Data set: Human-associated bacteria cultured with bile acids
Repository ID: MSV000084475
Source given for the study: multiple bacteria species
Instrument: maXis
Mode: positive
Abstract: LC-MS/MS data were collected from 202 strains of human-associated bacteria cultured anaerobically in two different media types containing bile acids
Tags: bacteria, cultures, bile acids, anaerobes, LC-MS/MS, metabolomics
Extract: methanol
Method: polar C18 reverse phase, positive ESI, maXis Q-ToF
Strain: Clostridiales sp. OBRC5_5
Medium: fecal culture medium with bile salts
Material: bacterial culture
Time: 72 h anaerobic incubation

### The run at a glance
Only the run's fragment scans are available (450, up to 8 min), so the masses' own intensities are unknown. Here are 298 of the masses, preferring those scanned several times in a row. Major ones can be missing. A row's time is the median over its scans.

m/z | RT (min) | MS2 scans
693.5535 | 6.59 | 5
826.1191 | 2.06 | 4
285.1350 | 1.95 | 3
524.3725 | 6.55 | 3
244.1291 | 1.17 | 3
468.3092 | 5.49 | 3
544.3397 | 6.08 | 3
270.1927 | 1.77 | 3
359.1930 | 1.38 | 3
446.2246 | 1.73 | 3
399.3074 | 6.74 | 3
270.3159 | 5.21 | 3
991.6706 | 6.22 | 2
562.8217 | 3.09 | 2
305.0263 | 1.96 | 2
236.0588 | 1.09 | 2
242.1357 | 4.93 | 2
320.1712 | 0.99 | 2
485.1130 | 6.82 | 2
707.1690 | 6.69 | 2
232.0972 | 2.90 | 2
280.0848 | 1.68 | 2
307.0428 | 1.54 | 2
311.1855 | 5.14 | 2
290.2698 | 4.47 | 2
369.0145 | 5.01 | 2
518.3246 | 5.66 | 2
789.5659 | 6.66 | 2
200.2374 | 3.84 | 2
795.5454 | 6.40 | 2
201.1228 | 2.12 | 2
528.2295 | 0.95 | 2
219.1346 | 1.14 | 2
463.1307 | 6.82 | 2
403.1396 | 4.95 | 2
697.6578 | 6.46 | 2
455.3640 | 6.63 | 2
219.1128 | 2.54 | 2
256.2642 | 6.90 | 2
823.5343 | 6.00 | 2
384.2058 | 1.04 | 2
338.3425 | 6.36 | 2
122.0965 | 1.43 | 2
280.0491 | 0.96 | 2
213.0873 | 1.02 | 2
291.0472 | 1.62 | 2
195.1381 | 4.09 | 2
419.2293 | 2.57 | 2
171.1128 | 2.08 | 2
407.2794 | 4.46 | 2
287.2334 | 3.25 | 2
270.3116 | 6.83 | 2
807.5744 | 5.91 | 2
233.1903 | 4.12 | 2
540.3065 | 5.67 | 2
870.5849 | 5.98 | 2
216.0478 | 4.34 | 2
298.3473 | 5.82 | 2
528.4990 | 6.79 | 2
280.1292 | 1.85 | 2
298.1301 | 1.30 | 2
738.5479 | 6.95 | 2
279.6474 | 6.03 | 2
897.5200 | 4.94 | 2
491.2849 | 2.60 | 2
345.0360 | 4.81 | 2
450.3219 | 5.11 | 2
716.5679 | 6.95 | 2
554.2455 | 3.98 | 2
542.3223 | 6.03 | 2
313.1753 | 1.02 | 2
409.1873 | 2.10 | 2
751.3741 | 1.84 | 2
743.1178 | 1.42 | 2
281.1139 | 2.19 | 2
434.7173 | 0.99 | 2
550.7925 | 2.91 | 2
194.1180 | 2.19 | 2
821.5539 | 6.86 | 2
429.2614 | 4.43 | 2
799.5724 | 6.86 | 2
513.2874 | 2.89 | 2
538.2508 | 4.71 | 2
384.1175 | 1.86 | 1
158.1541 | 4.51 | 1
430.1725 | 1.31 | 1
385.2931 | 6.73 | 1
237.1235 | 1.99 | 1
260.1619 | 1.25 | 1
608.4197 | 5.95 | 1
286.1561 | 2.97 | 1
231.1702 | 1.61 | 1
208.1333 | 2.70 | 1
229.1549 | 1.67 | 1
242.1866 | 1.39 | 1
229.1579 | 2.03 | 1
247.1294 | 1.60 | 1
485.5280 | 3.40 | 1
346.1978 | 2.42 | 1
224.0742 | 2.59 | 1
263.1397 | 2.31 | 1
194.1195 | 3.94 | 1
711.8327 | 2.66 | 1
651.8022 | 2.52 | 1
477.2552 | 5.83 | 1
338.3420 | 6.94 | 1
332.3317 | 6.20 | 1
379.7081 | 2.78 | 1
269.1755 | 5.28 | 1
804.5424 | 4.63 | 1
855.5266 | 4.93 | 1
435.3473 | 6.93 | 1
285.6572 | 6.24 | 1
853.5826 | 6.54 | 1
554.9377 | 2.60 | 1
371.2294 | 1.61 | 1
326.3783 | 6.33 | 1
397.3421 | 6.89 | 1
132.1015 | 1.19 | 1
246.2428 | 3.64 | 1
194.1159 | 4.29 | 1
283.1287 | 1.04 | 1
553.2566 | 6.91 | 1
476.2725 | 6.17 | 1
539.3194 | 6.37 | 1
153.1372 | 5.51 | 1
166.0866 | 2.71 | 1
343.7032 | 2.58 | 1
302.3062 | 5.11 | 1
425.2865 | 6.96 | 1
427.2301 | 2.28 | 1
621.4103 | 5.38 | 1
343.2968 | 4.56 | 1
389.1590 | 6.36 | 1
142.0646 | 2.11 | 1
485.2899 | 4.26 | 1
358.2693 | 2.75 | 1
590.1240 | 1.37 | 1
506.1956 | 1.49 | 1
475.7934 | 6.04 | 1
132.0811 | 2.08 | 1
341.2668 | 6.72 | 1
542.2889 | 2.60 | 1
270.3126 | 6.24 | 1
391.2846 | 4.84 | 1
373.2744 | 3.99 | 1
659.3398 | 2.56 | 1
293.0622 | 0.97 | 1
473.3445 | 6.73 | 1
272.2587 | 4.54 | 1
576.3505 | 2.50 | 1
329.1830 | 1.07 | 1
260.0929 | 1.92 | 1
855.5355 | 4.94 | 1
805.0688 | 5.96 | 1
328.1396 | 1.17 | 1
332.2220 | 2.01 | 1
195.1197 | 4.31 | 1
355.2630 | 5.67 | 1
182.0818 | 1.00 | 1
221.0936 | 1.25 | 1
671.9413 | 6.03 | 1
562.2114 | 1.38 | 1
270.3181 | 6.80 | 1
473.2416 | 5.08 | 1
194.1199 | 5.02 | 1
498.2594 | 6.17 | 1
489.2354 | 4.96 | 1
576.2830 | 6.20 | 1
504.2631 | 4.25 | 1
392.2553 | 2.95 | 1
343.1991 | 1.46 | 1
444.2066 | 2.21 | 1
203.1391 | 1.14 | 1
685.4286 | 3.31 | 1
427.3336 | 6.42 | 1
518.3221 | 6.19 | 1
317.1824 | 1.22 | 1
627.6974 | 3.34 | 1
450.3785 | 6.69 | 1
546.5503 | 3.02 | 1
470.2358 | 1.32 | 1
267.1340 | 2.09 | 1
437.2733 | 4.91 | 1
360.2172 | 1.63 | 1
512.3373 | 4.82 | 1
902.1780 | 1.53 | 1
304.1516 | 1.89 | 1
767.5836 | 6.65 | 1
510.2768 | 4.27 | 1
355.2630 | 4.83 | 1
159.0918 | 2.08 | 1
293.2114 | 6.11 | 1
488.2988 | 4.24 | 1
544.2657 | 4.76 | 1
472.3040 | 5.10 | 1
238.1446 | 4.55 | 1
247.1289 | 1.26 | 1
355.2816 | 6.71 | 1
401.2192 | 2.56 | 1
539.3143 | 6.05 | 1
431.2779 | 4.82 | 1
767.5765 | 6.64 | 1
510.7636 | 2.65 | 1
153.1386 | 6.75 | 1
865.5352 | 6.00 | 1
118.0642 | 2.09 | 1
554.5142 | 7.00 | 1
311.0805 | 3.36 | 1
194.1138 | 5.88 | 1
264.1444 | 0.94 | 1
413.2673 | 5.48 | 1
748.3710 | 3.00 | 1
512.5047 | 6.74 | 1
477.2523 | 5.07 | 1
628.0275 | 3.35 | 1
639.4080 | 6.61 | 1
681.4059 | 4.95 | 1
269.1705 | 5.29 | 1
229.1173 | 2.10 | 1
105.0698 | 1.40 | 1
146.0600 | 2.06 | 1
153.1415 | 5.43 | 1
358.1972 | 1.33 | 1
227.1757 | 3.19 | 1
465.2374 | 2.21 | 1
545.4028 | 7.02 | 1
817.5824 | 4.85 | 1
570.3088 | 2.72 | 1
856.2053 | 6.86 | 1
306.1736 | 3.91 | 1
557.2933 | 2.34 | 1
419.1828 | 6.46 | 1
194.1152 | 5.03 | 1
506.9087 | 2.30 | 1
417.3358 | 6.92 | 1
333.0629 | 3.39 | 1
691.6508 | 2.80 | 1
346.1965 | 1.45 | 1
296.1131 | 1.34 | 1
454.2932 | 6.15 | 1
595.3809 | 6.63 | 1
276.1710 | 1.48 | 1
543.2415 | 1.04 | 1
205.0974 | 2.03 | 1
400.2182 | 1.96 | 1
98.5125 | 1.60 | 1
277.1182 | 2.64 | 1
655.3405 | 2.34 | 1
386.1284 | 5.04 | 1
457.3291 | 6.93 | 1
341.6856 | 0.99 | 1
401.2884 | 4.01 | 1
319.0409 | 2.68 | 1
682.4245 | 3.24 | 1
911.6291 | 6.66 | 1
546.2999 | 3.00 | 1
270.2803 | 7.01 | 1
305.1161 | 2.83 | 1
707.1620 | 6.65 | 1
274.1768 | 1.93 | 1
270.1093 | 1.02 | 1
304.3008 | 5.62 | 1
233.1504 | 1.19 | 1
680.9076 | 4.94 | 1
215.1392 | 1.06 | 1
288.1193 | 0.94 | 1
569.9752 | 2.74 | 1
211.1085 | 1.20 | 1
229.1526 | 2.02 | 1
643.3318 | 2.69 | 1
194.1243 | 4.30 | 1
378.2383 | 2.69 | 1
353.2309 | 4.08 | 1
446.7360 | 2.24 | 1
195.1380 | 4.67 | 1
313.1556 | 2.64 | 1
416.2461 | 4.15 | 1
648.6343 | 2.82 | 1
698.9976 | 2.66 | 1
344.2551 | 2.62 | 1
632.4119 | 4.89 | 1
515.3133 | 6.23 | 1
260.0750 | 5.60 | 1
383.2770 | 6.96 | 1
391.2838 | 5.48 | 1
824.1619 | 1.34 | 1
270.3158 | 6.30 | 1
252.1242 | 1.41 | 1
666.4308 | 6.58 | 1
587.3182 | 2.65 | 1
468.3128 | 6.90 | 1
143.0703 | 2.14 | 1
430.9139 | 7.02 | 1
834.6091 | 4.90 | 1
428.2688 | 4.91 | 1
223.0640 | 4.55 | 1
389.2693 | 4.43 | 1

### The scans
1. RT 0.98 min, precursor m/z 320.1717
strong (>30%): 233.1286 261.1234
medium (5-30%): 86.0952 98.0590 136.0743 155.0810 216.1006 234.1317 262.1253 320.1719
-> [M+H]+ of C15H21N5O3; a weak lead is N=C(N)NCCCC1NC(=O)C(Cc2ccc(O)cc2)NC1=O or something close to it.
Peaks:
  86.0952 C5H12N+
  98.0590 C5H8NO+
  136.0743 C8H10NO+
  155.0810 C7H11N2O2+
  216.1006 C13H14NO2+
  233.1286 C13H17N2O2+
  261.1234 C14H17N2O3+
  320.1719 C15H22N5O3+ (precursor)

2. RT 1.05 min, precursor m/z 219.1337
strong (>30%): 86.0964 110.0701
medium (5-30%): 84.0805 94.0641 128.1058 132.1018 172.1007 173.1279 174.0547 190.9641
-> Ion C9H19N2O4+, likely [M+H]+ of C9H18N2O4; structure open.
Peaks:
  84.0805 C5H10N+
  86.0964 C5H12N+
  94.0641 C6H8N+
  128.1058 C7H14NO+
  132.1018 C6H14NO2+
  173.1279 C8H17N2O2+

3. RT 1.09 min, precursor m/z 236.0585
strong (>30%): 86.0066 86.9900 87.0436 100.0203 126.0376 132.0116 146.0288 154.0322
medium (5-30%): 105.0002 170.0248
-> Ion C8H14NO5S+, likely [M+H]+ of C8H13NO5S; structure open. This scan alone may not settle the call.
Peaks:
  86.0066 C3H4NS+
  86.9900 C3H3OS+
  87.0436 C4H7O2+
  100.0203 C4H6NS+
  105.0002 C3H5O2S+
  126.0376 C6H8NS+
  132.0116 C4H6NO2S+
  154.0322 C7H8NOS+

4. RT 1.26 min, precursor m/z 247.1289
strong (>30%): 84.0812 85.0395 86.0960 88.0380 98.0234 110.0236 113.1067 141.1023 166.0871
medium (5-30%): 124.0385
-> [M+H]+ of C10H18N2O5; a weak lead is aspartylleucine, CC(C)CC(NC(=O)C(N)CC(=O)O)C(=O)O or something close to it. Class: Carboxylic acids and derivatives.
Peaks:
  84.0812 C5H10N+
  85.0395 C3H5N2O+
  86.0960 C5H12N+
  98.0234 C4H4NO2+
  110.0236 C5H4NO2+
  113.1067 C6H13N2+
  124.0385 C6H6NO2+
  141.1023 C7H13N2O+

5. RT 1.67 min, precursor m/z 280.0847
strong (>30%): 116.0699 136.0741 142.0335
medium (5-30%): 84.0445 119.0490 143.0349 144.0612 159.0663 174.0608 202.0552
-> Ion C10H18NO6S+, likely [M+H]+ of C10H17NO6S; structure open. Class: Carboxylic acids and derivatives. This scan alone may not settle the call.
Peaks:
  84.0445 C4H6NO+
  116.0699 C5H10NO2+
  119.0490 C8H7O+
  142.0335 C2H8NO6+
Chance of each structure for C10H17NO6S [M+H]+:
  COC(=O)CCC(NC(CS)C(=O)O)C(=O)OC (in silico): 19%
  O=C(O)CCCC(NC(CCS)C(=O)O)C(=O)O: 3%
  something else: 78%

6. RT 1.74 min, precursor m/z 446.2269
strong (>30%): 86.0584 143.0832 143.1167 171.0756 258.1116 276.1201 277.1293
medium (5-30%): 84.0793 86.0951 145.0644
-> Ion C18H32N5O8+, likely [M+H]+ of C18H31N5O8; structure open.
Peaks:
  86.0951 C5H12N+
  143.1167 C7H15N2O+
  145.0644 C10H9O+
  171.0756 C7H11N2O3+
  258.1116 C15H16NO3+
  277.1293 C15H19NO4+•
Chance of each structure for C18H31N5O8 [M+H]+:
  CC(C)CC(NC(=O)CN)C(=O)N1CC(O)CC1C(=O)NCC(=O)NC(CO)C(=O)O (in silico): 7%
  CCC(C)C(NC(=O)CN)C(=O)N1CC(O)CC1C(=O)NCC(=O)NC(CO)C(=O)O (in silico): 4%
  something else: 89%

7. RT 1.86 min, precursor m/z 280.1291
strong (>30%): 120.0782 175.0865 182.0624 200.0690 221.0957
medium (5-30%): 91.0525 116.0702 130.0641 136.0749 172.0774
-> [M+H]+ of C13H17N3O4; probably asparaginyl-phenylalanine, NC(=O)CC(N)C(=O)NC(Cc1ccccc1)C(=O)O or a near isomer. Class: Carboxylic acids and derivatives.
Peaks:
  116.0702 C5H10NO2+
  130.0641 C9H8N+
  136.0749 C8H10NO+
  175.0865 C10H11N2O+
  200.0690 C12H10NO2+
Chance of each structure for C13H17N3O4 [M+H]+:
  asparaginyl-phenylalanine, NC(=O)CC(N)C(=O)NC(Cc1ccccc1)C(=O)O: 45%
  NC(=O)C(Cc1ccccc1)NC(=O)C(N)CC(=O)O: 13%
  something else: 42%

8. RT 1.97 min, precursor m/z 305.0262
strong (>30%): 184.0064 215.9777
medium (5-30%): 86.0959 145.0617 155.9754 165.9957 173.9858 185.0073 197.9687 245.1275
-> Ion C10H13N2O5S2+, likely [M+H]+ of C10H12N2O5S2; structure open.
Peaks:
  165.9957 C7H4NO2S+
  173.9858 C5H4NO4S+
  184.0064 C7H6NO3S+
  215.9777 C7H6NO3S2+
Chance of each structure for C10H12N2O5S2 [M+H]+:
  NC(CSCCC(=O)c1nc(C(=O)O)cs1)C(=O)O (in silico): 22%
  something else: 78%

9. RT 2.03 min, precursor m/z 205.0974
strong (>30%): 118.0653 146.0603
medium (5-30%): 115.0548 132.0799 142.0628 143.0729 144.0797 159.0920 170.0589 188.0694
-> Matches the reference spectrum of Tryptophan. Formula C11H12N2O2, ion [M+H]+, structure c12ccccc1[nH]cc2CC(N)C(=O)O. Belongs to Organoheterocyclic compounds > Indoles and derivatives.
Peaks:
  118.0653 C8H8N+ from *c1c[nH]c2ccccc12
  132.0799 C9H10N+ from *Cc1c[nH]c2ccccc12
  143.0729 C10H9N+•
  144.0797 C10H10N+
  146.0603 C9H8NO+
  159.0920 C10H11N2+ tryptophan immonium
  170.0589 C11H8NO+
  188.0694 C11H10NO2+

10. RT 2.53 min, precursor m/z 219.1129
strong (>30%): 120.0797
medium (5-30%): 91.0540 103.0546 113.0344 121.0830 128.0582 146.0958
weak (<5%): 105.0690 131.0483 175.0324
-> Ion C12H15N2O2+, likely [M+H]+ of C12H14N2O2; structure open. Class: Carboxylic acids and derivatives.
Peaks:
  91.0540 C7H7+
  103.0546 C8H7+
  105.0690 C8H9+
  113.0344 C4H5N2O2+
  120.0797 C8H10N+
  146.0958 C10H12N+
Chance of each structure for C12H14N2O2 [M+H]+:
  Cyclo(L-Phe-Ala), CC1NC(=O)C(Cc2ccccc2)NC1=O: 45%
  something else: 55%

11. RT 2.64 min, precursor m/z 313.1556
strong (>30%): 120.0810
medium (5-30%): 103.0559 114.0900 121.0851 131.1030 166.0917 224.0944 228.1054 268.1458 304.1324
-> [M+H]+ of C18H20N2O3; a weak lead is Phe-Phe, NC(Cc1ccccc1)C(=O)NC(Cc1ccccc1)C(=O)O or something close to it. Class: Carboxylic acids and derivatives.
Peaks:
  114.0900 C6H12NO+
  120.0810 C8H10N+

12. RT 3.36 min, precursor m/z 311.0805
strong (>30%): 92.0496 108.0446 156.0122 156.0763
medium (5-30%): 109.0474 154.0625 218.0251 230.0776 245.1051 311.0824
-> Formula C12H14N4O4S, ion [M+H]+. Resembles Sulfadimethoxine (COc1cc(NS(=O)(=O)c2ccc(N)cc2)nc(OC)n1) but not peak for peak; possibly an isomer. Could also be Sulfadoxine (COc1ncnc(NS(=O)(=O)c2ccc(N)cc2)c1OC).
Peaks:
  92.0496 C6H6N+
  108.0446 C6H6NO+
  156.0763 C6H10N3O2+
  311.0824 C12H15N4O4S+ (precursor)

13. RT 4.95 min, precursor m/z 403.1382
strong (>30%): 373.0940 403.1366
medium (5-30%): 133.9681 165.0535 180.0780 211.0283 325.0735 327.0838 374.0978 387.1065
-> Ion C21H23O8+, likely [M+H]+ of C21H22O8; structure open.

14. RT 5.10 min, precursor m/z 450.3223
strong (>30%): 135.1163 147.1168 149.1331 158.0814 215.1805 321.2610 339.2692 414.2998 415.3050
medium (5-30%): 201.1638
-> [M+H]+, C26H43NO5, CC(CCC(=O)NCC(=O)O)C1CCC2C3C(O)CC4CC(O)CCC4(C)C3CCC12C, Glycoursodeoxycholic acid [level 2] Alternative with the same formula: glycodeoxycholic acid (CC(CCC(=O)NCC(=O)O)C1CCC2C3CCC4CC(O)CCC4(C)C3CC(O)C12C).
Peaks:
  135.1163 C10H15+
  147.1168 C11H15+
  158.0814 C7H12NO3+
  201.1638 C15H21+
  414.2998 C26H40NO3+

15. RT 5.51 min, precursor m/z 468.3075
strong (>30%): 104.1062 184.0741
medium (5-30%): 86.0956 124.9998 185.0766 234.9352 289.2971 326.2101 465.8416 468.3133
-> lysophosphatidylcholine; LPC 14:0; C22H46NO7P; [M+H]+.
Peaks:
  86.0956 C5H12N+
  104.1062 C5H14NO+
  124.9998 C2H6O4P+

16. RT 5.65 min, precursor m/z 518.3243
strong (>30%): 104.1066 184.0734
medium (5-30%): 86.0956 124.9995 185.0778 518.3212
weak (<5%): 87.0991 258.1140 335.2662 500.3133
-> lysophosphatidylcholine; LPC 18:3; C26H48NO7P; [M+H]+.
Peaks:
  86.0956 C5H12N+
  104.1066 C5H14NO+
  124.9995 C2H6O4P+
  184.0734 C5H15NO4P+
  518.3212 C26H49NO7P+ (precursor)

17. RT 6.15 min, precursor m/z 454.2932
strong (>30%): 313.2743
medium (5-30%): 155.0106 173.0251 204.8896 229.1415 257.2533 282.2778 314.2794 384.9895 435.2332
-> LPE 16:0, C21H44NO7P, [M+H]+; lysophosphatidylethanolamine by its class-specific fragments.
Peaks:
  155.0106 C3H8O5P+
  282.2778 C18H36NO+

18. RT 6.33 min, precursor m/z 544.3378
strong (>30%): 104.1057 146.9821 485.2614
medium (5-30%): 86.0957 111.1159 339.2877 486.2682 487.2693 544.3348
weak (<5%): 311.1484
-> Ion C26H52NNaO7P+, likely [M+Na]+ of C26H52NO7P; structure open. Class: Glycerophospholipids.
Peaks:
  86.0957 C5H12N+
  104.1057 C5H14NO+
  111.1159 C8H15+
  146.9821 C2H5NaO4P+
  339.2877 C21H39O3+
  485.2614 C23H43NaO7P+
  544.3348 C26H52NNaO7P+ (precursor)

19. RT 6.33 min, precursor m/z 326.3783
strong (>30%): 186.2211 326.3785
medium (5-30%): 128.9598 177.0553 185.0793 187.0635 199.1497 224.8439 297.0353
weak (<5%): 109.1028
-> [M]+ of C22H48N; a weak lead is Didecyl-dimethylammonium, CCCCCCCCCC[N+](C)(C)CCCCCCCCCC or something close to it.

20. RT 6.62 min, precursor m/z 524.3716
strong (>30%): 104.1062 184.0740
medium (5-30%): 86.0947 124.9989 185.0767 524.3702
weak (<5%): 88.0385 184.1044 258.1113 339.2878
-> LPC 18:0, C26H54NO7P, [M+H]+; lysophosphatidylcholine by its class-specific fragments. Branching and the place of the chain on the backbone are not determined.
Peaks:
  104.1062 C5H14NO+
  124.9989 C2H6O4P+
  524.3702 C26H55NO7P+ (precursor)

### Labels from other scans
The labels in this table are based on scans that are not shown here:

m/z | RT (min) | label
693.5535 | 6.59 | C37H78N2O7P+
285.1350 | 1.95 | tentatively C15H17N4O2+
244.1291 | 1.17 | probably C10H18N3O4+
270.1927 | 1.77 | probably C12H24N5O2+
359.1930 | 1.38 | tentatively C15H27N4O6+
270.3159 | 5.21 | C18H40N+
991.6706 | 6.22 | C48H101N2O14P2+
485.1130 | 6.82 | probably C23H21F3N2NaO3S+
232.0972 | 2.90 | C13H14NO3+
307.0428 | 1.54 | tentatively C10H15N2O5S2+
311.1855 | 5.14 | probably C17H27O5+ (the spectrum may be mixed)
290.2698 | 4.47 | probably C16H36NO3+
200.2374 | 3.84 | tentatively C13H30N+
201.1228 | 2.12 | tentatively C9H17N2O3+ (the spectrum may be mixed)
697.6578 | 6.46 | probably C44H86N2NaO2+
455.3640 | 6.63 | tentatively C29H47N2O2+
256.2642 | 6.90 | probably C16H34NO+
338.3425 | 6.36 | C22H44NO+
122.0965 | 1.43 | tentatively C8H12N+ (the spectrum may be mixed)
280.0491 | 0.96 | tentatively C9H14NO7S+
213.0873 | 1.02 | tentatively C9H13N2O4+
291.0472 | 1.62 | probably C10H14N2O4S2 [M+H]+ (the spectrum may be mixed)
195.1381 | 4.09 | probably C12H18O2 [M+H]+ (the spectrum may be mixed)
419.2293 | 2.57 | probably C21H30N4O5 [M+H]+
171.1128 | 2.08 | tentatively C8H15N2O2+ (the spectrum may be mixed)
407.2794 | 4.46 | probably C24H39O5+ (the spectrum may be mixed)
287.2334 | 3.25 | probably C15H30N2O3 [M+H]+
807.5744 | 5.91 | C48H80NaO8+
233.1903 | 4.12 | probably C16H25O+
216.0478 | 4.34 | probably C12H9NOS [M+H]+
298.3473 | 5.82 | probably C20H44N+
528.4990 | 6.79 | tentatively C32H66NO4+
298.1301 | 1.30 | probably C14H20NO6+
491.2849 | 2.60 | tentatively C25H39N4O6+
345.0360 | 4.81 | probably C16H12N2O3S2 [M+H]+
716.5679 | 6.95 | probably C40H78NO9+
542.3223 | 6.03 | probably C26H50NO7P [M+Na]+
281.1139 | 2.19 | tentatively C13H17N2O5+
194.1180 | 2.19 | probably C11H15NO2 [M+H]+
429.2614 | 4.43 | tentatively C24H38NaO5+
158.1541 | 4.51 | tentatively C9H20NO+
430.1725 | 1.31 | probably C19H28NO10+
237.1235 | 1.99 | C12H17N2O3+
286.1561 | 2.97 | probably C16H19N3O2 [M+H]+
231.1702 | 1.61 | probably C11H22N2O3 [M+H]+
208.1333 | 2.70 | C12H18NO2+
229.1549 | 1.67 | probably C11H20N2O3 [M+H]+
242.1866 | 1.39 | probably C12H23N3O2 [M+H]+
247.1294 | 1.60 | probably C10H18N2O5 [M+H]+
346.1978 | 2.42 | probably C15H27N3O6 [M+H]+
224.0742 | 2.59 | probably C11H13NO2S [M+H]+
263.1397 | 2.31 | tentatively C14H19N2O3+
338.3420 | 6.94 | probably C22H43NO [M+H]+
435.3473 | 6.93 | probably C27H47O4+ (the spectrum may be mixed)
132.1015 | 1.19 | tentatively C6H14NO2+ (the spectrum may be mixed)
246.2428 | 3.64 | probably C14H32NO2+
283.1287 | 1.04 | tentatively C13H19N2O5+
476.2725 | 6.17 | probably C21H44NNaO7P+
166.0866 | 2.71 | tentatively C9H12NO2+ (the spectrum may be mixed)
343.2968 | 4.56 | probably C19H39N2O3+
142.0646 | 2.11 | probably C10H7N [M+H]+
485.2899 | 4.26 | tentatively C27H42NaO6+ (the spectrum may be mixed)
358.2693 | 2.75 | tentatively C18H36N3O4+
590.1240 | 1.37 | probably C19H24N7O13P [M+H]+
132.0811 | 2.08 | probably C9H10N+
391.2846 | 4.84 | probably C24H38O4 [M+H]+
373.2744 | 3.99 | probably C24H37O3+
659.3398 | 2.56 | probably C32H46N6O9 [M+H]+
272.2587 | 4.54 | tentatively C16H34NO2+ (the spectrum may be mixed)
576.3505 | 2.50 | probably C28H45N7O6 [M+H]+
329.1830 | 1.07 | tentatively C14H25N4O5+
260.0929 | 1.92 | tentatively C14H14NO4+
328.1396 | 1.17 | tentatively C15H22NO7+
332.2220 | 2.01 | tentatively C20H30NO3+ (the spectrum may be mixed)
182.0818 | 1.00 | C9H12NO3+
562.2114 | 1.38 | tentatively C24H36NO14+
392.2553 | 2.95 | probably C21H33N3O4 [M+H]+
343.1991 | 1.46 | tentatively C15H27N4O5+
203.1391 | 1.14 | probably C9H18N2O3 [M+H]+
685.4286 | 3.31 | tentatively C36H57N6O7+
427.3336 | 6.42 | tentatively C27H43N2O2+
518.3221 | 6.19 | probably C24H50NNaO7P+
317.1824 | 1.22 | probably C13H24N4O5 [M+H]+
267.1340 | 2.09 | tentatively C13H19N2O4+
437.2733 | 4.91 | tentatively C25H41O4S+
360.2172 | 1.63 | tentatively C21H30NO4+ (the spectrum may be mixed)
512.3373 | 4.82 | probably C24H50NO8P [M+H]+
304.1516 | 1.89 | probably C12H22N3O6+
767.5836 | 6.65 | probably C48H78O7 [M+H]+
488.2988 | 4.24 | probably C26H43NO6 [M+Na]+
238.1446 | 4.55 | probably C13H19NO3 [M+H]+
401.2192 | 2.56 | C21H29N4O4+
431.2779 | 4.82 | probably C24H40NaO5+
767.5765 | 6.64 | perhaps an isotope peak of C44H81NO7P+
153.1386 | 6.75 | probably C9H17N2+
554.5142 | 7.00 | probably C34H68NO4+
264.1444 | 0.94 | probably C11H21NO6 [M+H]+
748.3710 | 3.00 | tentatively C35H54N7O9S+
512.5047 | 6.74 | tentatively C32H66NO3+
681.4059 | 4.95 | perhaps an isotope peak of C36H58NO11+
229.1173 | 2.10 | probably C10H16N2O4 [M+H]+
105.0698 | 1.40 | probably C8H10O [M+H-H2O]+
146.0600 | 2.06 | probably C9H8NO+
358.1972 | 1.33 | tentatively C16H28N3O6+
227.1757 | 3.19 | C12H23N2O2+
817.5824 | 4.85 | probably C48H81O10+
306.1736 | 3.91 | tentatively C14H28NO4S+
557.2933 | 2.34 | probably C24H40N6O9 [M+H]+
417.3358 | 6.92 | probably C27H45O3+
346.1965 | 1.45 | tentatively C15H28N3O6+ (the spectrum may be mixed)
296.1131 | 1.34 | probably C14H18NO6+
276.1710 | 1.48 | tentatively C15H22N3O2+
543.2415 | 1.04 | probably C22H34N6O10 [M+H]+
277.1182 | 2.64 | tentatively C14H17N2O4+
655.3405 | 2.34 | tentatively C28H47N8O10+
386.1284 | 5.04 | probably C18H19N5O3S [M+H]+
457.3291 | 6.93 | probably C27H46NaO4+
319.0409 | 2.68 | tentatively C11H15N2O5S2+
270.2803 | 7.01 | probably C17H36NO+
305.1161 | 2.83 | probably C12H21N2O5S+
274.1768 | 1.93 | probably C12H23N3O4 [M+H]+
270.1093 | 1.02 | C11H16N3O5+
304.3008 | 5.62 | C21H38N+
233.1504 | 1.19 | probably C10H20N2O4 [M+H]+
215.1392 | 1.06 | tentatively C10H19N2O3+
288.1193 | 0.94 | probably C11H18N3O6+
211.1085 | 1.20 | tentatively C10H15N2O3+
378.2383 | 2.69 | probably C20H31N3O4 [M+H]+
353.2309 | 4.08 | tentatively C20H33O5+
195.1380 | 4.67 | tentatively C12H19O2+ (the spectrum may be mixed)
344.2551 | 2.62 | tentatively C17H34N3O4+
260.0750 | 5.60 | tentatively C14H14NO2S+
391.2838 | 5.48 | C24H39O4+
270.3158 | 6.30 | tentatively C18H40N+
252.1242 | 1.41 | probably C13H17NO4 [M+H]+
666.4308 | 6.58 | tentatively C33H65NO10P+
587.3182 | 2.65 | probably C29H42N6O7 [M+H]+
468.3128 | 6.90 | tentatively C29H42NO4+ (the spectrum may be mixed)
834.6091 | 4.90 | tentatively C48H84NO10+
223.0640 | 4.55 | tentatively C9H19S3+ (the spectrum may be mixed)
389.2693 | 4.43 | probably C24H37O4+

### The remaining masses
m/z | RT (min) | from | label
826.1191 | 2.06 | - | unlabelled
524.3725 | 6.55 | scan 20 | LPC 18:0, C26H54NO7P [M+H]+
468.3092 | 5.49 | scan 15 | LPC 14:0, C22H46NO7P [M+H]+
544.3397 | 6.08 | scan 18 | probably C26H52NO7P [M+Na]+
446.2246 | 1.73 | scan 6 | probably C18H31N5O8 [M+H]+
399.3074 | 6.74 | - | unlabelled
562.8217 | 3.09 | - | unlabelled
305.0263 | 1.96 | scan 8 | probably C10H12N2O5S2 [M+H]+
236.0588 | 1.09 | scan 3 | probably C8H13NO5S [M+H]+
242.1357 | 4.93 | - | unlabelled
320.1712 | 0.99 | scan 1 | tentatively N=C(N)NCCCC1NC(=O)C(Cc2ccc(O)cc2)NC1=O or an isomer, C15H21N5O3 [M+H]+
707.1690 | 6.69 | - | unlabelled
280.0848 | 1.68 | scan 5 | probably C10H17NO6S [M+H]+
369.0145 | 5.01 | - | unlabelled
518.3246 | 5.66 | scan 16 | LPC 18:3, C26H48NO7P [M+H]+
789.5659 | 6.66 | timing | probably [M+Na]+ of the molecule that gives 767.5836 (C48H78O7)
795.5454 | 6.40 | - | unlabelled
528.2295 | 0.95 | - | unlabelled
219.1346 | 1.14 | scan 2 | probably C9H18N2O4 [M+H]+
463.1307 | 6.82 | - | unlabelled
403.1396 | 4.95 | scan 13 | probably C21H22O8 [M+H]+
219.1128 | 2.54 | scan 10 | probably C12H14N2O2 [M+H]+
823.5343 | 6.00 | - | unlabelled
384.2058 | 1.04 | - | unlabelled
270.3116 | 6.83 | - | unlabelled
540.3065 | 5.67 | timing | probably [M+Na]+ of the molecule that gives 518.3246 (LPC 18:3)
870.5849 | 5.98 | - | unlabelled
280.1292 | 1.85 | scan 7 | likely asparaginyl-phenylalanine or an isomer, C13H17N3O4 [M+H]+
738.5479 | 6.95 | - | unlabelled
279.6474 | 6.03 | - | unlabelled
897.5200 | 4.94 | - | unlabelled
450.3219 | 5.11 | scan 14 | putatively Glycoursodeoxycholic acid or an isomer, C26H43NO5 [M+H]+
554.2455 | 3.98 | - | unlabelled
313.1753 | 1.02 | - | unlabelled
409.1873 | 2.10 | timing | probably [2M+H]+ of the molecule that gives 205.0974 (putatively Tryptophan)
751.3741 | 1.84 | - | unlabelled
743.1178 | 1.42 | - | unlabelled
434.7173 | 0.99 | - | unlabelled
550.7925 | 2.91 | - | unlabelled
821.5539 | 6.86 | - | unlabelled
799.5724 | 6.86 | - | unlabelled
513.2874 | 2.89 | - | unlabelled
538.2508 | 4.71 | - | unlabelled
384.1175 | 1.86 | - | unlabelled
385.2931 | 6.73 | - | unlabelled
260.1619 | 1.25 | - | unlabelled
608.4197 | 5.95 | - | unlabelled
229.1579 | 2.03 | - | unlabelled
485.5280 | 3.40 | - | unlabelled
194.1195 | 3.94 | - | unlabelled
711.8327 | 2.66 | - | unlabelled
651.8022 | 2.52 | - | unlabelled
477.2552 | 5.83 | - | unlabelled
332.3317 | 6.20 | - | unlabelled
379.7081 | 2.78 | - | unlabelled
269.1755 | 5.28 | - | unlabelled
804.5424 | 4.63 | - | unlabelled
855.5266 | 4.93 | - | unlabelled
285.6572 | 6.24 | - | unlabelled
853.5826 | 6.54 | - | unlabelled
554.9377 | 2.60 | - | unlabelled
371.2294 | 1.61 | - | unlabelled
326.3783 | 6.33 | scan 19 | tentatively Didecyl-dimethylammonium or an isomer, C22H48N [M]+, usually a lab contaminant
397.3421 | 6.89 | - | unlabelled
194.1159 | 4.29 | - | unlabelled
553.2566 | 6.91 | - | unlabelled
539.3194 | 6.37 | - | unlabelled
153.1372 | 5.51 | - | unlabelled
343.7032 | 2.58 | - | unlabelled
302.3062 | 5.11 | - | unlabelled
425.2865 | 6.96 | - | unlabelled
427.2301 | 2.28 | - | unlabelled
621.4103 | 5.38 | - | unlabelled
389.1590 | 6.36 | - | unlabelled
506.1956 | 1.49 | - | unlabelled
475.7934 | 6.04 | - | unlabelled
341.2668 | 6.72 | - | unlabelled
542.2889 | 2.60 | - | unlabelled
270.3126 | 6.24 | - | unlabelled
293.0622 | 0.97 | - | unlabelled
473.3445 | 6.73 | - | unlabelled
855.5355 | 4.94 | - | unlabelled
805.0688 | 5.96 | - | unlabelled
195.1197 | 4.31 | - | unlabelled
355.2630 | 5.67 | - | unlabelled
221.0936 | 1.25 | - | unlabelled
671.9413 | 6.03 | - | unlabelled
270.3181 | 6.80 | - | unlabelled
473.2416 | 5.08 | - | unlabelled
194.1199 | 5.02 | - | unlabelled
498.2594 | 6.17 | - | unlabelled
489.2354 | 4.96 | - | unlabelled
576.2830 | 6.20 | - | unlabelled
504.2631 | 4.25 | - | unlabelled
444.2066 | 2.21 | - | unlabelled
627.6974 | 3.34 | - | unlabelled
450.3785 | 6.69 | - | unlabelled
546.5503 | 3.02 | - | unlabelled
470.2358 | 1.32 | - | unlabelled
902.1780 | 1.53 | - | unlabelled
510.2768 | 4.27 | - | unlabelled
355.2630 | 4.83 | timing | probably [M+H-2H2O]+ of the molecule that gives 391.2846 (C24H38O4)
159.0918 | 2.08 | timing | probably [M+NH4]+ of the molecule that gives 142.0646 (C10H7N)
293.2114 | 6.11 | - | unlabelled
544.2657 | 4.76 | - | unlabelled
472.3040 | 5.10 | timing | probably [M+Na]+ of the molecule that gives 450.3219 (putatively Glycoursodeoxycholic acid or an isomer)
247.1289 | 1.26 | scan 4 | tentatively aspartylleucine or an isomer, C10H18N2O5 [M+H]+
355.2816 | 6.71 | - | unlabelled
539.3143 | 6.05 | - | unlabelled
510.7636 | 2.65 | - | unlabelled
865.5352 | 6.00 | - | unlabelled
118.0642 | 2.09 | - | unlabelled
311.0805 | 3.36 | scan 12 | tentatively Sulfadimethoxine or an isomer, C12H14N4O4S [M+H]+, often an added standard
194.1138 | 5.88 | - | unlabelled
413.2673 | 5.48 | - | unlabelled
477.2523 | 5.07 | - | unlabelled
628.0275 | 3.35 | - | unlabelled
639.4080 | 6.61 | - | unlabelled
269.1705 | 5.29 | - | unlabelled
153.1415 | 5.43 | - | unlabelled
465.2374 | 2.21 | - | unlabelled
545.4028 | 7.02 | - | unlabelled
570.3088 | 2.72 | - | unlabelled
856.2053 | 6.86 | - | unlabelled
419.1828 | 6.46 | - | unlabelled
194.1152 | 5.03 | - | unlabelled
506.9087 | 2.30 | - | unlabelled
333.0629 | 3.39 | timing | probably [M+Na]+ of the molecule that gives 311.0805 (tentatively Sulfadimethoxine or an isomer), often an added standard
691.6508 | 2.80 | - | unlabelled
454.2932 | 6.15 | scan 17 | LPE 16:0, C21H44NO7P [M+H]+
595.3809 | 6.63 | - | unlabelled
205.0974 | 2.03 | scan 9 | putatively Tryptophan, C11H12N2O2 [M+H]+
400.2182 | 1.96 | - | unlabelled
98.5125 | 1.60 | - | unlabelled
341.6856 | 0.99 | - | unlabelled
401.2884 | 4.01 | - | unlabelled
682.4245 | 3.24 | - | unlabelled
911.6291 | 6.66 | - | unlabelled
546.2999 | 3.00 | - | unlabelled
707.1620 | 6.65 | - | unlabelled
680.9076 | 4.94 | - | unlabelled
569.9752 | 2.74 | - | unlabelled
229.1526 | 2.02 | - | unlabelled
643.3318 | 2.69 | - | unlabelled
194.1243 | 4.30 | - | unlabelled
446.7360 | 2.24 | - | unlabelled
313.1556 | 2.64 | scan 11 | tentatively Phe-Phe or an isomer, C18H20N2O3 [M+H]+
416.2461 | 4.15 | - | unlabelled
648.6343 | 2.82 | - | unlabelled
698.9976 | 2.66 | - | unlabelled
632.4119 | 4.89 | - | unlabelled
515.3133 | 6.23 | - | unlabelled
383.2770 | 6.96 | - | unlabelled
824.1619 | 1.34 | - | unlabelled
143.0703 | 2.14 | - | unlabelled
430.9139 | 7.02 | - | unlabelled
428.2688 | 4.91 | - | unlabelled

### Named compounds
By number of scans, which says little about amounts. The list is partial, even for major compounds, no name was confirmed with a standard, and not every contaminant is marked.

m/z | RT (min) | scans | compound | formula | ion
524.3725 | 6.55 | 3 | LPC 18:0 | C26H54NO7P | [M+H]+
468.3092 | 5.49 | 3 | LPC 14:0 | C22H46NO7P | [M+H]+
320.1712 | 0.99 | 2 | tentatively N=C(N)NCCCC1NC(=O)C(Cc2ccc(O)cc2)NC1=O or an isomer | C15H21N5O3 | [M+H]+
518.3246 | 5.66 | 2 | LPC 18:3 | C26H48NO7P | [M+H]+
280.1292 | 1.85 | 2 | likely asparaginyl-phenylalanine or an isomer | C13H17N3O4 | [M+H]+
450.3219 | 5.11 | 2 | putatively Glycoursodeoxycholic acid or an isomer | C26H43NO5 | [M+H]+
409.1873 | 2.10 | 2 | putatively Tryptophan | C11H12N2O2 | probably [2M+H]+
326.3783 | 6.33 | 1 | tentatively Didecyl-dimethylammonium or an isomer, usually a lab contaminant | C22H48N | [M]+
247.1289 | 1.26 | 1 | tentatively aspartylleucine or an isomer | C10H18N2O5 | [M+H]+
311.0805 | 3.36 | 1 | tentatively Sulfadimethoxine or an isomer, often an added standard | C12H14N4O4S | [M+H]+
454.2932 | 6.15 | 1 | LPE 16:0 | C21H44NO7P | [M+H]+
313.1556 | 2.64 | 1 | tentatively Phe-Phe or an isomer | C18H20N2O3 | [M+H]+